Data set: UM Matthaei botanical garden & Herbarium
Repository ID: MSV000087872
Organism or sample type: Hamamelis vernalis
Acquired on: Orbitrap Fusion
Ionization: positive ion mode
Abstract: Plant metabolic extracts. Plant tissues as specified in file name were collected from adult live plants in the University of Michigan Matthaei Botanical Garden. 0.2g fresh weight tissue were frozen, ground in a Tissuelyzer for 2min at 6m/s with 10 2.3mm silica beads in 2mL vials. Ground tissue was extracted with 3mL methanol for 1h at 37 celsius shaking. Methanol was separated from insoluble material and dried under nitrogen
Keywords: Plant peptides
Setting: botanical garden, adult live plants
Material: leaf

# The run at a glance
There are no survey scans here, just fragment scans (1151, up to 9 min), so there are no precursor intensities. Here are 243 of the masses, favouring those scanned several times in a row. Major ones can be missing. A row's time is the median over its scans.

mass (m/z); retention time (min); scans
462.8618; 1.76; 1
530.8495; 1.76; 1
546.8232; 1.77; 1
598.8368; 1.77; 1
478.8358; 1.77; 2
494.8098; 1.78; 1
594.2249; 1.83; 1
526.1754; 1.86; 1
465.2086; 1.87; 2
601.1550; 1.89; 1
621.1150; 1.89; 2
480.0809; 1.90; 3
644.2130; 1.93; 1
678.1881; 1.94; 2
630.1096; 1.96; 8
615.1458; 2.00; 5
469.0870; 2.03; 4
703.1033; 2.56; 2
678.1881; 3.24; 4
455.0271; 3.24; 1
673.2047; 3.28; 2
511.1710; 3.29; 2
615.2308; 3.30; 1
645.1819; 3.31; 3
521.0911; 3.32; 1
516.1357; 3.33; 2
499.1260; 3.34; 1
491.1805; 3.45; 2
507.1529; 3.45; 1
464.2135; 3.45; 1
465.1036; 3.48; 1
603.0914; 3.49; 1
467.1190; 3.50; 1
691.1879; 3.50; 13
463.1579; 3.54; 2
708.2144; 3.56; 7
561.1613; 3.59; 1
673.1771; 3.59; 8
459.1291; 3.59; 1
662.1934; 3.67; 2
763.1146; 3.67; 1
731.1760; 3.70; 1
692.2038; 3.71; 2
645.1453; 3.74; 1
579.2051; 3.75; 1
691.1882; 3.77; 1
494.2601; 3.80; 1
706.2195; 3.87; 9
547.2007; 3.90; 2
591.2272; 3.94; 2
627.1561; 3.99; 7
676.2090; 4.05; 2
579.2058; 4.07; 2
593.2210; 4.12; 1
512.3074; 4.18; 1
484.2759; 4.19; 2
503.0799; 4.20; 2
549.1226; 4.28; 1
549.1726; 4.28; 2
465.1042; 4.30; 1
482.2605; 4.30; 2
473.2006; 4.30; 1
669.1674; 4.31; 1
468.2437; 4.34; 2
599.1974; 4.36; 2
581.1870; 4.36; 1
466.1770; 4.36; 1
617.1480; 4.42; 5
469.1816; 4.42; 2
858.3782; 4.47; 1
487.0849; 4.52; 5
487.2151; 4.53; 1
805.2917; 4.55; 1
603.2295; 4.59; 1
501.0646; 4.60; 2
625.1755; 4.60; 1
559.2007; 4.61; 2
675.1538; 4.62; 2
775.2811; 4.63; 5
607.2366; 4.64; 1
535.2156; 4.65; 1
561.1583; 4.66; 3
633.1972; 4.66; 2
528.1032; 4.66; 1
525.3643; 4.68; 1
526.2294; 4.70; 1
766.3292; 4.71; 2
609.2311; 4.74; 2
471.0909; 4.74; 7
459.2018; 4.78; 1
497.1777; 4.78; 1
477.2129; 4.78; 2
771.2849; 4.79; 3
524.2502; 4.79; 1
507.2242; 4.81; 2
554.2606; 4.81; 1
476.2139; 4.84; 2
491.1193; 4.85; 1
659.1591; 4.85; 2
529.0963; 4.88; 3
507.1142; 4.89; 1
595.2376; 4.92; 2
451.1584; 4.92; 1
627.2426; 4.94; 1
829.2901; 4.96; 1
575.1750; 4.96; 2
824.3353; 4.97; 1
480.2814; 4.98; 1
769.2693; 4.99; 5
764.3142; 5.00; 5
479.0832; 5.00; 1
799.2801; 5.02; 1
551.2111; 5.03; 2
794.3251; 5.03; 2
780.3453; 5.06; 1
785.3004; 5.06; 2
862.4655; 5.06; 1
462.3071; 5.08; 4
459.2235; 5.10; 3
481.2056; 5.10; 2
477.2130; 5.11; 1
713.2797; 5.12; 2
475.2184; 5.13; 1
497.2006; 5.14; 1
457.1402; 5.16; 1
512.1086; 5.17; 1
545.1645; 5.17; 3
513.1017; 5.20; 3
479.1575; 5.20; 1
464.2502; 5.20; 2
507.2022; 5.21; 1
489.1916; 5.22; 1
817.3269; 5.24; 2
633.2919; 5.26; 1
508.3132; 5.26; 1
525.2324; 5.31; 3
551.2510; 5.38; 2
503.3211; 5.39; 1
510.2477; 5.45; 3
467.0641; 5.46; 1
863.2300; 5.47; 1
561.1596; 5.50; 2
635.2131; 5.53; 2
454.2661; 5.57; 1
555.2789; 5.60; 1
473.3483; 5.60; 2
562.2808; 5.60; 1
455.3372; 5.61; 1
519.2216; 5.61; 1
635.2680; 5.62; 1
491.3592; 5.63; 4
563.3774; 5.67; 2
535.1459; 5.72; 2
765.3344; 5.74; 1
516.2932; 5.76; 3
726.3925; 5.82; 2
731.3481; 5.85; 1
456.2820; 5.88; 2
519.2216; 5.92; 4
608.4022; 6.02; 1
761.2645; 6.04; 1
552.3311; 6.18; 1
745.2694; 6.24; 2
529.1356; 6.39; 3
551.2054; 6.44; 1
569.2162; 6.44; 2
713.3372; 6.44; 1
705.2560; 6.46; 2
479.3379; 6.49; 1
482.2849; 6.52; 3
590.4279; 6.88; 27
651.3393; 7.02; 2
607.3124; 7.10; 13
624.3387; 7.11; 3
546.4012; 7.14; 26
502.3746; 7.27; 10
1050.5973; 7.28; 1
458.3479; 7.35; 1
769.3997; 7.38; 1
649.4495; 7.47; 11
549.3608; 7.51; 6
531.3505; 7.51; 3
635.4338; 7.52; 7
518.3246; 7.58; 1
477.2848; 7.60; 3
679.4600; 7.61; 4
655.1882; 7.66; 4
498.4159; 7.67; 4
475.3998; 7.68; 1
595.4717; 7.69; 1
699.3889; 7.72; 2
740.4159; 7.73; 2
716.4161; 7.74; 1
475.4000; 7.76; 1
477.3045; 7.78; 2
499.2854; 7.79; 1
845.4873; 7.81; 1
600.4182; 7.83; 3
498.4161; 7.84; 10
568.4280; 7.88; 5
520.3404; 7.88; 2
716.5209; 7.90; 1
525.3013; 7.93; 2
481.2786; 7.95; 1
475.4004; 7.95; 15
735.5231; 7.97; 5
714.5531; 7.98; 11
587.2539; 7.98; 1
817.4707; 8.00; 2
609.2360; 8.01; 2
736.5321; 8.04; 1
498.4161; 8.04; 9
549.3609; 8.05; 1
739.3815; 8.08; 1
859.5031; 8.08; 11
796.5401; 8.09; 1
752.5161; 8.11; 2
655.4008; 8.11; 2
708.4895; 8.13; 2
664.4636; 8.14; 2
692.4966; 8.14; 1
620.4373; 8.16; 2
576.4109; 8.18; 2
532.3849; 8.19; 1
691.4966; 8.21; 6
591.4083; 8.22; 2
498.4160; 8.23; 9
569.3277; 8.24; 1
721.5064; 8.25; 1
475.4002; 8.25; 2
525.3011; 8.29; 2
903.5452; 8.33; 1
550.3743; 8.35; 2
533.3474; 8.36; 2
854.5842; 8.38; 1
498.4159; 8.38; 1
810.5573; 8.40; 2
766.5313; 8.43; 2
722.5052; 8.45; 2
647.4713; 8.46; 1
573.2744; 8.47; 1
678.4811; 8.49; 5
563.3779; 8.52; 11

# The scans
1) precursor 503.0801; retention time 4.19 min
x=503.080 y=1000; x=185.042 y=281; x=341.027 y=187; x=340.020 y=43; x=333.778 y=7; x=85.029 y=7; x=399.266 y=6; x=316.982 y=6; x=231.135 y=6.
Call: Mass differences fit C6H10O5 to 341.027. [M+Na]+ of C21H20O13; a weak lead is Myricetin-3-O-galactoside, O=c1c(OC2OC(CO)C(O)C(O)C2O)c(-c2cc(O)c(O)c(O)c2)oc2cc(O)cc(O)c12 or something close to it. (p = 0.65) Likely class: Flavonoids.

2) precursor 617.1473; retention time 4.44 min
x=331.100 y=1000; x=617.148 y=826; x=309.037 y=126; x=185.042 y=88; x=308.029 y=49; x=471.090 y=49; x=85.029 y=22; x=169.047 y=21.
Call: [M+Na]+ of C27H30O15; probably kaempferol-3-O-rutinoside, CC1OC(OCC2OC(Oc3c(-c4ccc(O)cc4)oc4cc(O)cc(O)c4c3=O)C(O)C(O)C2O)C(O)C(O)C1O or a near isomer. (p = 0.83)

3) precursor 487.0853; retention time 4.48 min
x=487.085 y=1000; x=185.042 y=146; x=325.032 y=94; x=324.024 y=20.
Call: Mass differences fit C6H10O5 to 325.032. [M+Na]+ of C21H20O12; a weak lead is Hyperoside, O=c1c(OC2OC(CO)C(O)C(O)C2O)c(-c2ccc(O)c(O)c2)oc2cc(O)cc(O)c12 or something close to it. (p = 0.65) Likely class: Flavonoids.

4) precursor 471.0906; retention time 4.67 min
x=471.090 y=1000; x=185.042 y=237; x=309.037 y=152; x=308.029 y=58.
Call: [M+Na]+ of C21H20O11: Kaempferol-3-O-glucoside, O=c1c(OC2OC(CO)C(O)C(O)C2O)c(-c2ccc(O)cc2)oc2cc(O)cc(O)c12, or an isomer much like it. (p = 0.99). Likely class: Flavonoids.
Structure candidates for C21H20O11 [M+Na]+, most likely first: Kaempferol-3-O-glucoside, O=c1c(OC2OC(CO)C(O)C(O)C2O)c(-c2ccc(O)cc2)oc2cc(O)cc(O)c12, p=0.41 | kaempferol 3-O-glucofuranoside, O=c1c(OC2OC(C(O)CO)C(O)C2O)c(-c2ccc(O)cc2)oc2cc(O)cc(O)c12, p=0.04 | not listed, p=0.55

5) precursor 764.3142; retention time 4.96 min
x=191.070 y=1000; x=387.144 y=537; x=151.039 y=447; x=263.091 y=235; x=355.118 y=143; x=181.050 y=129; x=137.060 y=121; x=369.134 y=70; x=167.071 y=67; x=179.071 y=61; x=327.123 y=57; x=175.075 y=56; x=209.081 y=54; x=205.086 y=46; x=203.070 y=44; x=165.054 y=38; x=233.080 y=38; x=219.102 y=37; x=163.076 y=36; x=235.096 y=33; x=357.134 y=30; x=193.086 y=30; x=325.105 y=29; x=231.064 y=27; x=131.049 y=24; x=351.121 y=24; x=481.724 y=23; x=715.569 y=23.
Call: [M+NH4]+ of C37H46O16; a weak lead is COc1cc(C2OC(c3cc(OC)c(OC(CO)C(O)c4ccc(OC5OC(CO)C(O)C(O)C5O)c(OC)c4)c(OC)c3)C3COCC23)ccc1O or something close to it. (p = 0.52)

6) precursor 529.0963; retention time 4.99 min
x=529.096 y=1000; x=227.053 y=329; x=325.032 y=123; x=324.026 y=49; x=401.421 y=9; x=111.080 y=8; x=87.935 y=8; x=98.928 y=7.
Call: [M+Na]+ of C23H22O13; a weak lead is Quercetin-3-O-glucosyl-6''-acetate, CC(=O)OCC1OC(Oc2c(-c3ccc(O)c(O)c3)oc3cc(O)cc(O)c3c2=O)C(O)C(O)C1O or something close to it. (p = 0.56) Likely class: Flavonoids.

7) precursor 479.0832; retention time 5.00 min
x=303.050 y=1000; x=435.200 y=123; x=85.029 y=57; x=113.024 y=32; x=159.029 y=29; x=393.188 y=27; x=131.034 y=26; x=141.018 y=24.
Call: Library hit: Quercetin-3-O-glucuronide; C21H18O13; [M+H]+; O=C(O)C1OC(Oc2c(-c3ccc(O)c(O)c3)oc3cc(O)cc(O)c3c2=O)C(O)C(O)C1O. Regioisomers cannot be ruled out by MS2. Compound class: Phenylpropanoids and polyketides / Flavonoids.

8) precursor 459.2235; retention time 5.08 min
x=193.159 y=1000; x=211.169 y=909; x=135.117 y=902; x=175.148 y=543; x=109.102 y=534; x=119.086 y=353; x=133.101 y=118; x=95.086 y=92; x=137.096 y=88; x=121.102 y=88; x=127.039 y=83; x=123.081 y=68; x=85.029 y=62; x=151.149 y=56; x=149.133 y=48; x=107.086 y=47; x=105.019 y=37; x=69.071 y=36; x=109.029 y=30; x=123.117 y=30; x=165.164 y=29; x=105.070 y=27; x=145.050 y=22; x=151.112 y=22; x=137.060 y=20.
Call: Mass differences fit C12H20O10 to 135.117. [M+H]+ of C22H34O10; a weak lead is CC1=CC(=O)CC(C)(C)C1CCC(C)OC1OC(COC(=O)CC(=O)O)C(O)C(O)C1O or something close to it. (p = 0.70) Likely class: Fatty Acyls.

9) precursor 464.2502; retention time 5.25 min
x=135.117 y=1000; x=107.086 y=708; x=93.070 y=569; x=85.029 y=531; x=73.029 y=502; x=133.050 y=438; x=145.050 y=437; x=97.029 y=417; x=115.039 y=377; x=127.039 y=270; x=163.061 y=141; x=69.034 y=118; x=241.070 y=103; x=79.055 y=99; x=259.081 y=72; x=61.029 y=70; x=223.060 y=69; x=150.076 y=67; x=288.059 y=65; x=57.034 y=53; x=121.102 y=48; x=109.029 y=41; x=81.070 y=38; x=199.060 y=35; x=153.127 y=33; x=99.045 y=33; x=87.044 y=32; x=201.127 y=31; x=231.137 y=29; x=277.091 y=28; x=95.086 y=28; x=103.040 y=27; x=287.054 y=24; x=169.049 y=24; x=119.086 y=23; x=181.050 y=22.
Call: [M+NH4]+ of C21H34O10: CC1(C)C2CC=C(COC3OC(COC4OCC(O)(CO)C4O)C(O)C(O)C3O)C1C2, or an isomer much like it. (p = 0.94). Likely class: Prenol lipids.
Structure candidates for C21H34O10 [M+NH4]+, most likely first: CC1(C)C2CC=C(COC3OC(COC4OC(CO)C(O)C4O)C(O)C(O)C3O)C1C2, p=0.09 | CC1(C)C2CC=C(COC3OC(COC4OCC(O)(CO)C4O)C(O)C(O)C3O)C1C2, p=0.09 | CC1(C)C2C=C(COC3OC(COC4OCC(O)(CO)C4O)C(O)C(O)C3O)CC1C2, p=0.08 | CC1(C)C2CC=C(COC3OC(COC4OCC(O)C(O)C4O)C(O)C(O)C3O)C1C2, p=0.05 | not listed, p=0.69

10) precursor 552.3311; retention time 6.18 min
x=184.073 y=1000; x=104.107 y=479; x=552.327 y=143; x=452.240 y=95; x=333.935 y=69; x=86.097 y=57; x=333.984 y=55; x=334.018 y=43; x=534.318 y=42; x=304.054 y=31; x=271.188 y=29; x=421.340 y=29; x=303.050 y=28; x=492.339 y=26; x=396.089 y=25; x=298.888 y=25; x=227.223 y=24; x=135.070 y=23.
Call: A weak lead: LPC 18:2;O2, C26H50NO9P, [M+H]+. (p = 0.88)

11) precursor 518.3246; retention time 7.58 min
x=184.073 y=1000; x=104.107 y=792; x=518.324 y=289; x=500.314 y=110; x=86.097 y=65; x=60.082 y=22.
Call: lysophosphatidylcholine; LPC 18:3; C26H48NO7P; [M+H]+.

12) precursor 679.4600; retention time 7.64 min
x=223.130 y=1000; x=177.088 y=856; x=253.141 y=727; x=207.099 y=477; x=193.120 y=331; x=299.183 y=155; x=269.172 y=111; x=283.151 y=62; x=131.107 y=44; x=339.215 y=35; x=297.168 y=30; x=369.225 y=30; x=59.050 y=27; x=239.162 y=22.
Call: Tentatively PPG (11), CC(O)COC(C)COC(C)COC(C)COC(C)COC(C)COC(C)COC(C)COC(C)COC(C)COC(C)CO (C33H68O12, [M+Na]+). This ion alone may not settle the call. (p = 0.65)

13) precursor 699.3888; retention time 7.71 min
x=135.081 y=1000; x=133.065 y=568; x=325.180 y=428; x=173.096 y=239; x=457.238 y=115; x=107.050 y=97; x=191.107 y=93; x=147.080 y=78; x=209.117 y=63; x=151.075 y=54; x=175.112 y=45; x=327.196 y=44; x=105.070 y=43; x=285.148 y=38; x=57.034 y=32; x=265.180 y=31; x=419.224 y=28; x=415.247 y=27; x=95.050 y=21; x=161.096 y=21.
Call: [M+H]+ of C43H54O8; a weak lead is CCCCOCC(O)COc1ccc(C(C)(C)c2ccc(OCC(O)COc3ccc(C(C)(C)c4ccc(OCC5CO5)cc4)cc3)cc2)cc1 or something close to it. (p = 0.52).
Structure candidates for C43H54O8 [M+H]+, most likely first: CCCCOCC(O)COc1ccc(C(C)(C)c2ccc(OCC(O)COc3ccc(C(C)(C)c4ccc(OCC5CO5)cc4)cc3)cc2)cc1, p=0.40 | CC(C)COCC(O)COc1ccc(C(C)(C)c2ccc(OCC(O)COc3ccc(C(C)(C)c4ccc(OCC5CO5)cc4)cc3)cc2)cc1, p=0.12 | not listed, p=0.48

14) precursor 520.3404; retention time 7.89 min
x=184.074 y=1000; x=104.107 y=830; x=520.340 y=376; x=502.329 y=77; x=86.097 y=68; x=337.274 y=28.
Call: Level 3: LPC 18:2 | C26H50NO7P | [M+H]+.

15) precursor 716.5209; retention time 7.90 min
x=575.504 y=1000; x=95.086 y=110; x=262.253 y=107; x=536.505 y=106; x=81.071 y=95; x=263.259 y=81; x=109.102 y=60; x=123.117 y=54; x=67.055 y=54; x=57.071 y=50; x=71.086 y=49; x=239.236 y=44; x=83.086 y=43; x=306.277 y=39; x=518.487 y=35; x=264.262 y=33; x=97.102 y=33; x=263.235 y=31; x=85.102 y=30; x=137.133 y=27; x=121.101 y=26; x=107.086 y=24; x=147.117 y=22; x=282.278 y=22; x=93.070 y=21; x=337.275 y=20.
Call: PE 34:2, C39H74NO8P, [M+H]+; phosphatidylethanolamine by its class-specific fragments.

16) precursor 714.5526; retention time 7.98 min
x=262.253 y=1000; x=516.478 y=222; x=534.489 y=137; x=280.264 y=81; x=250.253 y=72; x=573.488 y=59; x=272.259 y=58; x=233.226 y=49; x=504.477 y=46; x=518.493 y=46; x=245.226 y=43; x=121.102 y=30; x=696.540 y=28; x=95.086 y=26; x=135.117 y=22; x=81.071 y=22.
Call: Mass differences fit C6H12O6 to 534.489. A weak lead: HexCer 34:2;O3, C40H75NO9, [M+H]+. (p = 0.63)

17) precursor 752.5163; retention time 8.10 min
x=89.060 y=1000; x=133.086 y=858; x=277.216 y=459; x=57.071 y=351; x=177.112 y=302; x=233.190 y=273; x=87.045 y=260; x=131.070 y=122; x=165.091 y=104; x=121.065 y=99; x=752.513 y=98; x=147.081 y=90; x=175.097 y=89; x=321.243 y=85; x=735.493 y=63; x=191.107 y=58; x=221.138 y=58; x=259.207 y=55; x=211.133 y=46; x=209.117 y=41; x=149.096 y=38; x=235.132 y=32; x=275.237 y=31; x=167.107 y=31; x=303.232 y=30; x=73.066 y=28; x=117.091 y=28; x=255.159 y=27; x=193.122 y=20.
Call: Likely CC(C)(C)CC(C)(C)c1ccc(OCCOCCOCCOCCOCCOCCOCCOCCOCCOCCOCCOCCO)cc1 (C38H70O13, [M+NH4]+). (p = 0.74). Likely class: Benzene and substituted derivatives.
Structure candidates for C38H70O13 [M+NH4]+, most likely first: CC(C)(C)CC(C)(C)c1ccc(OCCOCCOCCOCCOCCOCCOCCOCCOCCOCCOCCOCCO)cc1, p=0.74 | CCCCCCCCc1ccc(OCCOCCOCCOCCOCCOCCOCCOCCOCCOCCOCCOCCO)cc1, p=0.04 | not listed, p=0.22

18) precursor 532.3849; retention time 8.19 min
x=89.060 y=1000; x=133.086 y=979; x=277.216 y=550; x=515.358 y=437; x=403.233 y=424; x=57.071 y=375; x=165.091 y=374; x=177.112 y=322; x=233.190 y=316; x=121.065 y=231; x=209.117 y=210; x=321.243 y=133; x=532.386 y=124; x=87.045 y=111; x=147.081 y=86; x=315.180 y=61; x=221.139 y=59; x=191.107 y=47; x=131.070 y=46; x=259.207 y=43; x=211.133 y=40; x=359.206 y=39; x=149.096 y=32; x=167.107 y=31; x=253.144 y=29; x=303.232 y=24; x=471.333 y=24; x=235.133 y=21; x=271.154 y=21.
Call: Mass differences fit NH3 to 515.358. Likely CC(C)(C)CC(C)(C)c1ccc(OCCOCCOCCOCCOCCOCCOCCO)cc1 (C28H50O8, [M+NH4]+). (p = 0.79). Likely class: Benzene and substituted derivatives.
Structure candidates for C28H50O8 [M+NH4]+, most likely first: CC(C)(C)CC(C)(C)c1ccc(OCCOCCOCCOCCOCCOCCOCCO)cc1, p=0.79 | not listed, p=0.21

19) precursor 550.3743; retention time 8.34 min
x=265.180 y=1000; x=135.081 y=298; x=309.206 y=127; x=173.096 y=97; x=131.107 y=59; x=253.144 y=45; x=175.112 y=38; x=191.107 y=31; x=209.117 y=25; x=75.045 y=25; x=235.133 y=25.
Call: Tentatively CCCCOCCOCC(O)COc1ccc(C(C)(C)c2ccc(OCC(O)COCCCC)cc2)cc1 (C31H48O7, [M+NH4]+). (p = 0.65). Likely class: Benzene and substituted derivatives.
Structure candidates for C31H48O7 [M+NH4]+, most likely first: CCCCOCCOCC(O)COc1ccc(C(C)(C)c2ccc(OCC(O)COCCCC)cc2)cc1, p=0.65 | CC(C)COCCOCC(O)COc1ccc(C(C)(C)c2ccc(OCC(O)COCC(C)C)cc2)cc1 (in silico), p=0.03 | not listed, p=0.32

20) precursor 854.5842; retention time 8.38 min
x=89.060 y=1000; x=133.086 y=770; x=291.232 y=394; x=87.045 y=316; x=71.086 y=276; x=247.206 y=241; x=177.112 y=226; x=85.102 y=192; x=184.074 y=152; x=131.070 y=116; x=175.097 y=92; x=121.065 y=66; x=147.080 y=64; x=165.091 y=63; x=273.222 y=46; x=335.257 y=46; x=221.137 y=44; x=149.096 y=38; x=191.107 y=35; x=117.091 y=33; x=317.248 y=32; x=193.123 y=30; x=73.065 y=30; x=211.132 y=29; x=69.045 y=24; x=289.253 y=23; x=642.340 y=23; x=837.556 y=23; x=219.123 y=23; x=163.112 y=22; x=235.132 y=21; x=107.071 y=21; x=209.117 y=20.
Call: [M+NH4]+ of C43H80O15; a weak lead is CCCCCCCCCc1ccc(OCCOCCOCCOCCOCCOCCOCCOCCOCCOCCOCCOCCOCCOCCO)cc1 or something close to it. (p = 0.52).
Structure candidates for C43H80O15 [M+NH4]+, most likely first: CCCCCCCCCc1ccc(OCCOCCOCCOCCOCCOCCOCCOCCOCCOCCOCCOCCOCCOCCO)cc1, p=0.33 | CCC(C)CCC(CC)c1ccc(OCCOCCOCCOCCOCCOCCOCCOCCOCCOCCOCCOCCOCCOCCO)cc1, p=0.06 | CCCCCCC(C)(C)c1ccc(OCCOCCOCCOCCOCCOCCOCCOCCOCCOCCOCCOCCOCCOCCO)cc1, p=0.04 | not listed, p=0.57

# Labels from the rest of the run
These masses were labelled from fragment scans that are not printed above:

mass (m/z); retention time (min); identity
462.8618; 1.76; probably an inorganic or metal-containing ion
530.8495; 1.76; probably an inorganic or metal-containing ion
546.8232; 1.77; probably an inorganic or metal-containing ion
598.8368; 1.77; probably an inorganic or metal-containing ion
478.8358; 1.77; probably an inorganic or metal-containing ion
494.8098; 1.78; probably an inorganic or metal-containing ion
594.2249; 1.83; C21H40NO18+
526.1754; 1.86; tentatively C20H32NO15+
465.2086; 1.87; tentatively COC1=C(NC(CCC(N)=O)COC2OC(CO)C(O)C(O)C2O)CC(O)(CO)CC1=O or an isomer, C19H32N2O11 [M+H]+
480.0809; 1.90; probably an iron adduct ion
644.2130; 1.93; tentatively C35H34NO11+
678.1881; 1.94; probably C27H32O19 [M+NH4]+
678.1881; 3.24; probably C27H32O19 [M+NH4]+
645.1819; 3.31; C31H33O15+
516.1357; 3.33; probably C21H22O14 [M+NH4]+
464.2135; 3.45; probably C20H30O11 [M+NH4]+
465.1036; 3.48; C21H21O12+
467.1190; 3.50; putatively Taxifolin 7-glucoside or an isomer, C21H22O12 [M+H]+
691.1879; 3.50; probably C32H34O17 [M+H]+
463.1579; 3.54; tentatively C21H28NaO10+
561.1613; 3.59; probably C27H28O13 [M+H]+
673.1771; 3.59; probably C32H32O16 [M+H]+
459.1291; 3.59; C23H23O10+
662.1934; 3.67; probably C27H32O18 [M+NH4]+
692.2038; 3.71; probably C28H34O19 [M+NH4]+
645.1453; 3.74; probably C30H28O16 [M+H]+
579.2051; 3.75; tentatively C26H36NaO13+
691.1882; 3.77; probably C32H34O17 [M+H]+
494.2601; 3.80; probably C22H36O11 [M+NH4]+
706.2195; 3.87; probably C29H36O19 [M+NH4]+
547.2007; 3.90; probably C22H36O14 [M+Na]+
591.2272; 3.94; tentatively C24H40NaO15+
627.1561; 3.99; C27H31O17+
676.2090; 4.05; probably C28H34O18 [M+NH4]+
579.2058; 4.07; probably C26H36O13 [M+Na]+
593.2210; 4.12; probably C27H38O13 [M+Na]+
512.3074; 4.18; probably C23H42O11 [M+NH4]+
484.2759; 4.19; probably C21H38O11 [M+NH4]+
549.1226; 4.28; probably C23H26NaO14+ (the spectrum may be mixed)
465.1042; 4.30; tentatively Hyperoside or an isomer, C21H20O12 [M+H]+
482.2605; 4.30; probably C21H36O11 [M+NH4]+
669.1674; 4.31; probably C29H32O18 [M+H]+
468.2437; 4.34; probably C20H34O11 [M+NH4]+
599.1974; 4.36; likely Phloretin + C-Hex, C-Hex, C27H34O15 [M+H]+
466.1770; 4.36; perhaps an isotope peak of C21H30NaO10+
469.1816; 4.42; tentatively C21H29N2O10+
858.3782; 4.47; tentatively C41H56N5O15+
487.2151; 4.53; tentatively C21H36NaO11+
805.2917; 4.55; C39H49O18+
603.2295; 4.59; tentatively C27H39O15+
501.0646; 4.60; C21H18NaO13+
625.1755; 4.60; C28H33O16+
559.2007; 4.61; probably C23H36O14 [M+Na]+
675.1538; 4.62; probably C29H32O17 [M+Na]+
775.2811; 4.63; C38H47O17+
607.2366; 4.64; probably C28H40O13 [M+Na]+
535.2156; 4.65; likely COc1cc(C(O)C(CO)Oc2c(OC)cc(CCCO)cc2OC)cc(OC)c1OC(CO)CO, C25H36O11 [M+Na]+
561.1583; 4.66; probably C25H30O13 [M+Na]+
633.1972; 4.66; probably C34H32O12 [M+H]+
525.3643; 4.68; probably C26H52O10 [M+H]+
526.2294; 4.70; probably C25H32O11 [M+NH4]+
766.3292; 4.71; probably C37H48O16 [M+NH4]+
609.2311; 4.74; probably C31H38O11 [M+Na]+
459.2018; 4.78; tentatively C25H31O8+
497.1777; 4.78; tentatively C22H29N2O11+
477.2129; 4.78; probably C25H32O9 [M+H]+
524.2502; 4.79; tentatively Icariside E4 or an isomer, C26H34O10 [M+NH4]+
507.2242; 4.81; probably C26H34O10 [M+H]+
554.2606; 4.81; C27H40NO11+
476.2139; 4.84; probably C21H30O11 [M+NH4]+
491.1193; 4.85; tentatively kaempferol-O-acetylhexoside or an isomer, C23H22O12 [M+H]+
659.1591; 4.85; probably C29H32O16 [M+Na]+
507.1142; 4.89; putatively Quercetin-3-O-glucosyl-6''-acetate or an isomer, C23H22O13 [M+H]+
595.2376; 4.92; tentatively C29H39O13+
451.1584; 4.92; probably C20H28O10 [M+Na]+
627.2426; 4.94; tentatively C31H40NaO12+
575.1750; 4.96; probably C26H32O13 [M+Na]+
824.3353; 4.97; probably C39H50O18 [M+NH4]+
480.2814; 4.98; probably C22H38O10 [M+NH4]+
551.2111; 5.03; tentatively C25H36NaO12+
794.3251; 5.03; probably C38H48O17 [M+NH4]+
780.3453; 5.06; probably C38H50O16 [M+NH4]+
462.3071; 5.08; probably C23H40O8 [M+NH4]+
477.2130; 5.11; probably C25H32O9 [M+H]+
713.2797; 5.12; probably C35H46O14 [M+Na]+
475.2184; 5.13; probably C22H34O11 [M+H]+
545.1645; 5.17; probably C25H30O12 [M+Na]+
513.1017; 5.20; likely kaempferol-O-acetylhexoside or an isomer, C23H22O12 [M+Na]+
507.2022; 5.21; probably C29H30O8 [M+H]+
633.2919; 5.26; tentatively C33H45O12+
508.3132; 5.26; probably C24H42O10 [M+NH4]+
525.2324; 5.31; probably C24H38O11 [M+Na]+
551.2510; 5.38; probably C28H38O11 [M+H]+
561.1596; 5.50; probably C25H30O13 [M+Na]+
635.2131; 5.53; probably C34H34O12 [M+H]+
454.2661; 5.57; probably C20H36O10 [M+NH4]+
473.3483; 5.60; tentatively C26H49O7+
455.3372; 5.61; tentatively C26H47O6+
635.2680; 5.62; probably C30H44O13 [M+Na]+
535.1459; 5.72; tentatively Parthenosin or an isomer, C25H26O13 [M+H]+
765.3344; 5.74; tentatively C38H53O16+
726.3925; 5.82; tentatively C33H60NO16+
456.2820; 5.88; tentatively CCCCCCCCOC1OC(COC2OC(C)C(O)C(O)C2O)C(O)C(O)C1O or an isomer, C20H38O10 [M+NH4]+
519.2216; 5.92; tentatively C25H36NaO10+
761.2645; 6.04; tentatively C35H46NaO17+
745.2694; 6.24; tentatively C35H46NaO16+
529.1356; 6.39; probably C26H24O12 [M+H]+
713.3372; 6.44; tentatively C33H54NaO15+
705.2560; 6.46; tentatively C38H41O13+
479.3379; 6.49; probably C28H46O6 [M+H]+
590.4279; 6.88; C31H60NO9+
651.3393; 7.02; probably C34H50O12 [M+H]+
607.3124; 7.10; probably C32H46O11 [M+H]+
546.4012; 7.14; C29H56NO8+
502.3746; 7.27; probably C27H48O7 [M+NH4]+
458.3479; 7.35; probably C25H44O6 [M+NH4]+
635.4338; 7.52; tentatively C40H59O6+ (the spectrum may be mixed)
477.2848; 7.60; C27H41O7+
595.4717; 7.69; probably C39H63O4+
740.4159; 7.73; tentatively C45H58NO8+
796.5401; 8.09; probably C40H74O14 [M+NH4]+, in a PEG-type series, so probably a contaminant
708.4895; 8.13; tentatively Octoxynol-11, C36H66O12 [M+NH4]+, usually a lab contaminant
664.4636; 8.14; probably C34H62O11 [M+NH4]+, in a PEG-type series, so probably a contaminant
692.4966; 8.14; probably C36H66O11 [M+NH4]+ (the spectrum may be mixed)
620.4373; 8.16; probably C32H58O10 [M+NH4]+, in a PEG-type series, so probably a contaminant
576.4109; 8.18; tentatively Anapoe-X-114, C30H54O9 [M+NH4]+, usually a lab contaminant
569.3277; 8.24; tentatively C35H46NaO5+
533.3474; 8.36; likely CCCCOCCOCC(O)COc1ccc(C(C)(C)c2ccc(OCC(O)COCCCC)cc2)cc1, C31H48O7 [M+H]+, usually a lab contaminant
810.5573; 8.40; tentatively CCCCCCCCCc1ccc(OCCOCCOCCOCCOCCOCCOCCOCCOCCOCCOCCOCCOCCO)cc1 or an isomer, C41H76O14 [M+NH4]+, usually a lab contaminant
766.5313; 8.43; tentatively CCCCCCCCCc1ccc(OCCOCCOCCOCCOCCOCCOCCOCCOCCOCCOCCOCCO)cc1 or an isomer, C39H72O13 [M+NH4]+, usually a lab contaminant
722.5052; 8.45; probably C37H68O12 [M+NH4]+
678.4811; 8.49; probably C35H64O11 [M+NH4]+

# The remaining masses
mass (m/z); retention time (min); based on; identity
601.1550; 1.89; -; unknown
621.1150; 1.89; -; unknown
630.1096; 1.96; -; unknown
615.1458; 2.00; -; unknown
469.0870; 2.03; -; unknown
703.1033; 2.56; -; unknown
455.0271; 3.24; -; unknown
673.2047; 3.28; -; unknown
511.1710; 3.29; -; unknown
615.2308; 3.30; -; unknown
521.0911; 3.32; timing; probably [M+Na]+ of the molecule that gives 516.1357 (C21H22O14)
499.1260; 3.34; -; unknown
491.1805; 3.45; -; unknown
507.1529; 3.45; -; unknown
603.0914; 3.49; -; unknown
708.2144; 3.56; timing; probably [M+NH4]+ of the molecule that gives 691.1879 (C32H34O17)
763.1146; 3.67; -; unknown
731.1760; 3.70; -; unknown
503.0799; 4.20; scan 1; tentatively Myricetin-3-O-galactoside or an isomer, C21H20O13 [M+Na]+
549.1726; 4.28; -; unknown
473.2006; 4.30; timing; probably [M+Na]+ of the molecule that gives 468.2437 (C20H34O11)
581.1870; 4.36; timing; probably [M+H-H2O]+ of the molecule that gives 599.1974 (likely Phloretin + C-Hex, C-Hex)
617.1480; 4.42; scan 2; likely kaempferol-3-O-rutinoside or an isomer, C27H30O15 [M+Na]+
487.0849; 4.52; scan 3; tentatively Hyperoside or an isomer, C21H20O12 [M+Na]+
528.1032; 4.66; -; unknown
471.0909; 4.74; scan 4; Kaempferol-3-O-glucoside or an isomer, C21H20O11 [M+Na]+
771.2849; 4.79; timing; probably [M+Na]+ of the molecule that gives 766.3292 (C37H48O16)
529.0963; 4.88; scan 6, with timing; probably [M+Na]+ of the molecule that gives 507.1142 (putatively Quercetin-3-O-glucosyl-6''-acetate or an isomer)
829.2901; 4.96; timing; probably [M+Na]+ of the molecule that gives 824.3353 (C39H50O18)
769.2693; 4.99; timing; probably [M+Na]+ of the molecule that gives 764.3142 (C37H46O16)
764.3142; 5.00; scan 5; tentatively COc1cc(C2OC(c3cc(OC)c(OC(CO)C(O)c4ccc(OC5OC(CO)C(O)C(O)C5O)c(OC)c4)c(OC)c3)C3COCC23)ccc1O or an isomer, C37H46O16 [M+NH4]+
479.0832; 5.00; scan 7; putatively Quercetin-3-O-glucuronide or an isomer, C21H18O13 [M+H]+
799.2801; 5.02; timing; probably [M+Na]+ of the molecule that gives 794.3251 (C38H48O17)
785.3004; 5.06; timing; probably [M+Na]+ of the molecule that gives 780.3453 (C38H50O16)
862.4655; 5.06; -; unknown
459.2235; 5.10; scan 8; tentatively CC1=CC(=O)CC(C)(C)C1CCC(C)OC1OC(COC(=O)CC(=O)O)C(O)C(O)C1O or an isomer, C22H34O10 [M+H]+
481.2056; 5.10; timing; probably [M+Na]+ of the molecule that gives 459.2235 (C22H34O10)
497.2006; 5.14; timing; probably [M+Na]+ of the molecule that gives 475.2184 (C22H34O11)
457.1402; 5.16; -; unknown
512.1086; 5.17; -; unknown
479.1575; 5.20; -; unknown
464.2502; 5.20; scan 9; CC1(C)C2CC=C(COC3OC(COC4OCC(O)(CO)C4O)C(O)C(O)C3O)C1C2 or an isomer, C21H34O10 [M+NH4]+
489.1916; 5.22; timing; probably [M+H-H2O]+ of the molecule that gives 507.2022 (C29H30O8)
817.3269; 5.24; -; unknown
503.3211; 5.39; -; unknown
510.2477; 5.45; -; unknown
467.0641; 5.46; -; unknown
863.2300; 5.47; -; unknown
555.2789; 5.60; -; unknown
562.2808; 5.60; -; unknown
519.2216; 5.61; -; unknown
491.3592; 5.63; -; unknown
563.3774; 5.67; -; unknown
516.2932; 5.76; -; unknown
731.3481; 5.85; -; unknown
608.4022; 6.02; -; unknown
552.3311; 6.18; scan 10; tentatively LPC 18:2;O2, C26H50NO9P [M+H]+
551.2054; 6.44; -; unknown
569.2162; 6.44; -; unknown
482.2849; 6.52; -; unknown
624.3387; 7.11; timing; probably [M+NH4]+ of the molecule that gives 607.3124 (C32H46O11)
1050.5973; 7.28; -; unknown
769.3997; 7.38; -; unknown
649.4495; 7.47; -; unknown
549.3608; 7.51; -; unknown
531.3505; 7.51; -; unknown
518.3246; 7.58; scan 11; LPC 18:3, C26H48NO7P [M+H]+
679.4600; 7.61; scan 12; tentatively PPG (11), C33H68O12 [M+Na]+, usually a lab contaminant
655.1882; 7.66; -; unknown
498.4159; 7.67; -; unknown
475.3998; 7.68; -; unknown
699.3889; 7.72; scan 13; tentatively CCCCOCC(O)COc1ccc(C(C)(C)c2ccc(OCC(O)COc3ccc(C(C)(C)c4ccc(OCC5CO5)cc4)cc3)cc2)cc1 or an isomer, C43H54O8 [M+H]+
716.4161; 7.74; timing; probably [M+NH4]+ of the molecule that gives 699.3889 (C43H54O8)
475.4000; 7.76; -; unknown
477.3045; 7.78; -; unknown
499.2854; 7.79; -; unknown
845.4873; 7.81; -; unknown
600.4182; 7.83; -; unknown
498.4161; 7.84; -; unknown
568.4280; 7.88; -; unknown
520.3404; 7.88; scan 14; LPC 18:2, C26H50NO7P [M+H]+
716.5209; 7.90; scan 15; PE 34:2, C39H74NO8P [M+H]+
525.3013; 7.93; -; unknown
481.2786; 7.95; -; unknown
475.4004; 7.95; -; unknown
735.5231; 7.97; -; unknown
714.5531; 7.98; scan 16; tentatively HexCer 34:2;O3, C40H75NO9 [M+H]+
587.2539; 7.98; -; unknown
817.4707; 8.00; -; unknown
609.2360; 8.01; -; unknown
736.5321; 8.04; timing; probably [M+Na]+ of the molecule that gives 714.5531 (tentatively HexCer 34:2;O3)
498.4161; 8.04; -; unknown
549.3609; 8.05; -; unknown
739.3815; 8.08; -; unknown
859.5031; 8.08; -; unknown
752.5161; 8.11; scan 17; likely CC(C)(C)CC(C)(C)c1ccc(OCCOCCOCCOCCOCCOCCOCCOCCOCCOCCOCCOCCO)cc1, C38H70O13 [M+NH4]+, usually a lab contaminant
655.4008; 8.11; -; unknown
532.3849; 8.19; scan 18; likely CC(C)(C)CC(C)(C)c1ccc(OCCOCCOCCOCCOCCOCCOCCO)cc1, C28H50O8 [M+NH4]+, usually a lab contaminant
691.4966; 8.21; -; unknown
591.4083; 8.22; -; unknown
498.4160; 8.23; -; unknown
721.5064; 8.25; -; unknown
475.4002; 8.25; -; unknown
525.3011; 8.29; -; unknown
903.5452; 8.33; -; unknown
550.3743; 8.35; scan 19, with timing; probably [M+NH4]+ of the molecule that gives 533.3474 (C31H48O7), usually a lab contaminant
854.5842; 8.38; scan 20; tentatively CCCCCCCCCc1ccc(OCCOCCOCCOCCOCCOCCOCCOCCOCCOCCOCCOCCOCCOCCO)cc1 or an isomer, C43H80O15 [M+NH4]+, usually a lab contaminant
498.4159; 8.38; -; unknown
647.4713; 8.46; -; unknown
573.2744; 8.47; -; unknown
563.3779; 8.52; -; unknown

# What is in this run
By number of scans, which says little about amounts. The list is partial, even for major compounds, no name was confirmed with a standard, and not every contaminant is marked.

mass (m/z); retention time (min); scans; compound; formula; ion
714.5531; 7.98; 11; tentatively HexCer 34:2;O3; C40H75NO9; [M+H]+
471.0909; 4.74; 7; Kaempferol-3-O-glucoside or an isomer; C21H20O11; [M+Na]+
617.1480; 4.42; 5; likely kaempferol-3-O-rutinoside or an isomer; C27H30O15; [M+Na]+
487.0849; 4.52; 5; tentatively Hyperoside or an isomer; C21H20O12; [M+Na]+
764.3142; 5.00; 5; tentatively COc1cc(C2OC(c3cc(OC)c(OC(CO)C(O)c4ccc(OC5OC(CO)C(O)C(O)C5O)c(OC)c4)c(OC)c3)C3COCC23)ccc1O or an isomer; C37H46O16; [M+NH4]+
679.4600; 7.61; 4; tentatively PPG (11), usually a lab contaminant; C33H68O12; [M+Na]+
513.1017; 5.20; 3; likely kaempferol-O-acetylhexoside or an isomer; C23H22O12; [M+Na]+
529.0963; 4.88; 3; putatively Quercetin-3-O-glucosyl-6''-acetate or an isomer; C23H22O13; probably [M+Na]+
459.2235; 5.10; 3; tentatively CC1=CC(=O)CC(C)(C)C1CCC(C)OC1OC(COC(=O)CC(=O)O)C(O)C(O)C1O or an isomer; C22H34O10; [M+H]+
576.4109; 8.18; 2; tentatively Anapoe-X-114, usually a lab contaminant; C30H54O9; [M+NH4]+
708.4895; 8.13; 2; tentatively Octoxynol-11, usually a lab contaminant; C36H66O12; [M+NH4]+
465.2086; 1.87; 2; tentatively COC1=C(NC(CCC(N)=O)COC2OC(CO)C(O)C(O)C2O)CC(O)(CO)CC1=O or an isomer; C19H32N2O11; [M+H]+
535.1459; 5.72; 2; tentatively Parthenosin or an isomer; C25H26O13; [M+H]+
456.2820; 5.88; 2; tentatively CCCCCCCCOC1OC(COC2OC(C)C(O)C(O)C2O)C(O)C(O)C1O or an isomer; C20H38O10; [M+NH4]+
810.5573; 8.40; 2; tentatively CCCCCCCCCc1ccc(OCCOCCOCCOCCOCCOCCOCCOCCOCCOCCOCCOCCOCCO)cc1 or an isomer, usually a lab contaminant; C41H76O14; [M+NH4]+
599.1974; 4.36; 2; likely Phloretin + C-Hex, C-Hex; C27H34O15; [M+H]+
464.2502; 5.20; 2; CC1(C)C2CC=C(COC3OC(COC4OCC(O)(CO)C4O)C(O)C(O)C3O)C1C2 or an isomer; C21H34O10; [M+NH4]+
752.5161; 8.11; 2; likely CC(C)(C)CC(C)(C)c1ccc(OCCOCCOCCOCCOCCOCCOCCOCCOCCOCCOCCOCCO)cc1, usually a lab contaminant; C38H70O13; [M+NH4]+
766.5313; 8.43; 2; tentatively CCCCCCCCCc1ccc(OCCOCCOCCOCCOCCOCCOCCOCCOCCOCCOCCOCCO)cc1 or an isomer, usually a lab contaminant; C39H72O13; [M+NH4]+
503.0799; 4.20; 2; tentatively Myricetin-3-O-galactoside or an isomer; C21H20O13; [M+Na]+
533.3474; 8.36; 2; likely CCCCOCCOCC(O)COc1ccc(C(C)(C)c2ccc(OCC(O)COCCCC)cc2)cc1, usually a lab contaminant; C31H48O7; [M+H]+
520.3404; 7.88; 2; LPC 18:2; C26H50NO7P; [M+H]+
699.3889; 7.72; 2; tentatively CCCCOCC(O)COc1ccc(C(C)(C)c2ccc(OCC(O)COc3ccc(C(C)(C)c4ccc(OCC5CO5)cc4)cc3)cc2)cc1 or an isomer; C43H54O8; [M+H]+
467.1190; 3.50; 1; putatively Taxifolin 7-glucoside or an isomer; C21H22O12; [M+H]+
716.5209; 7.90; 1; PE 34:2; C39H74NO8P; [M+H]+
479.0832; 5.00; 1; putatively Quercetin-3-O-glucuronide or an isomer; C21H18O13; [M+H]+
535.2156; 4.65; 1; likely COc1cc(C(O)C(CO)Oc2c(OC)cc(CCCO)cc2OC)cc(OC)c1OC(CO)CO; C25H36O11; [M+Na]+
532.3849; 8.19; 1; likely CC(C)(C)CC(C)(C)c1ccc(OCCOCCOCCOCCOCCOCCOCCO)cc1, usually a lab contaminant; C28H50O8; [M+NH4]+
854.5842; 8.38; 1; tentatively CCCCCCCCCc1ccc(OCCOCCOCCOCCOCCOCCOCCOCCOCCOCCOCCOCCOCCOCCO)cc1 or an isomer, usually a lab contaminant; C43H80O15; [M+NH4]+
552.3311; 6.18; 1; tentatively LPC 18:2;O2; C26H50NO9P; [M+H]+
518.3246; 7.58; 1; LPC 18:3; C26H48NO7P; [M+H]+
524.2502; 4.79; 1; tentatively Icariside E4 or an isomer; C26H34O10; [M+NH4]+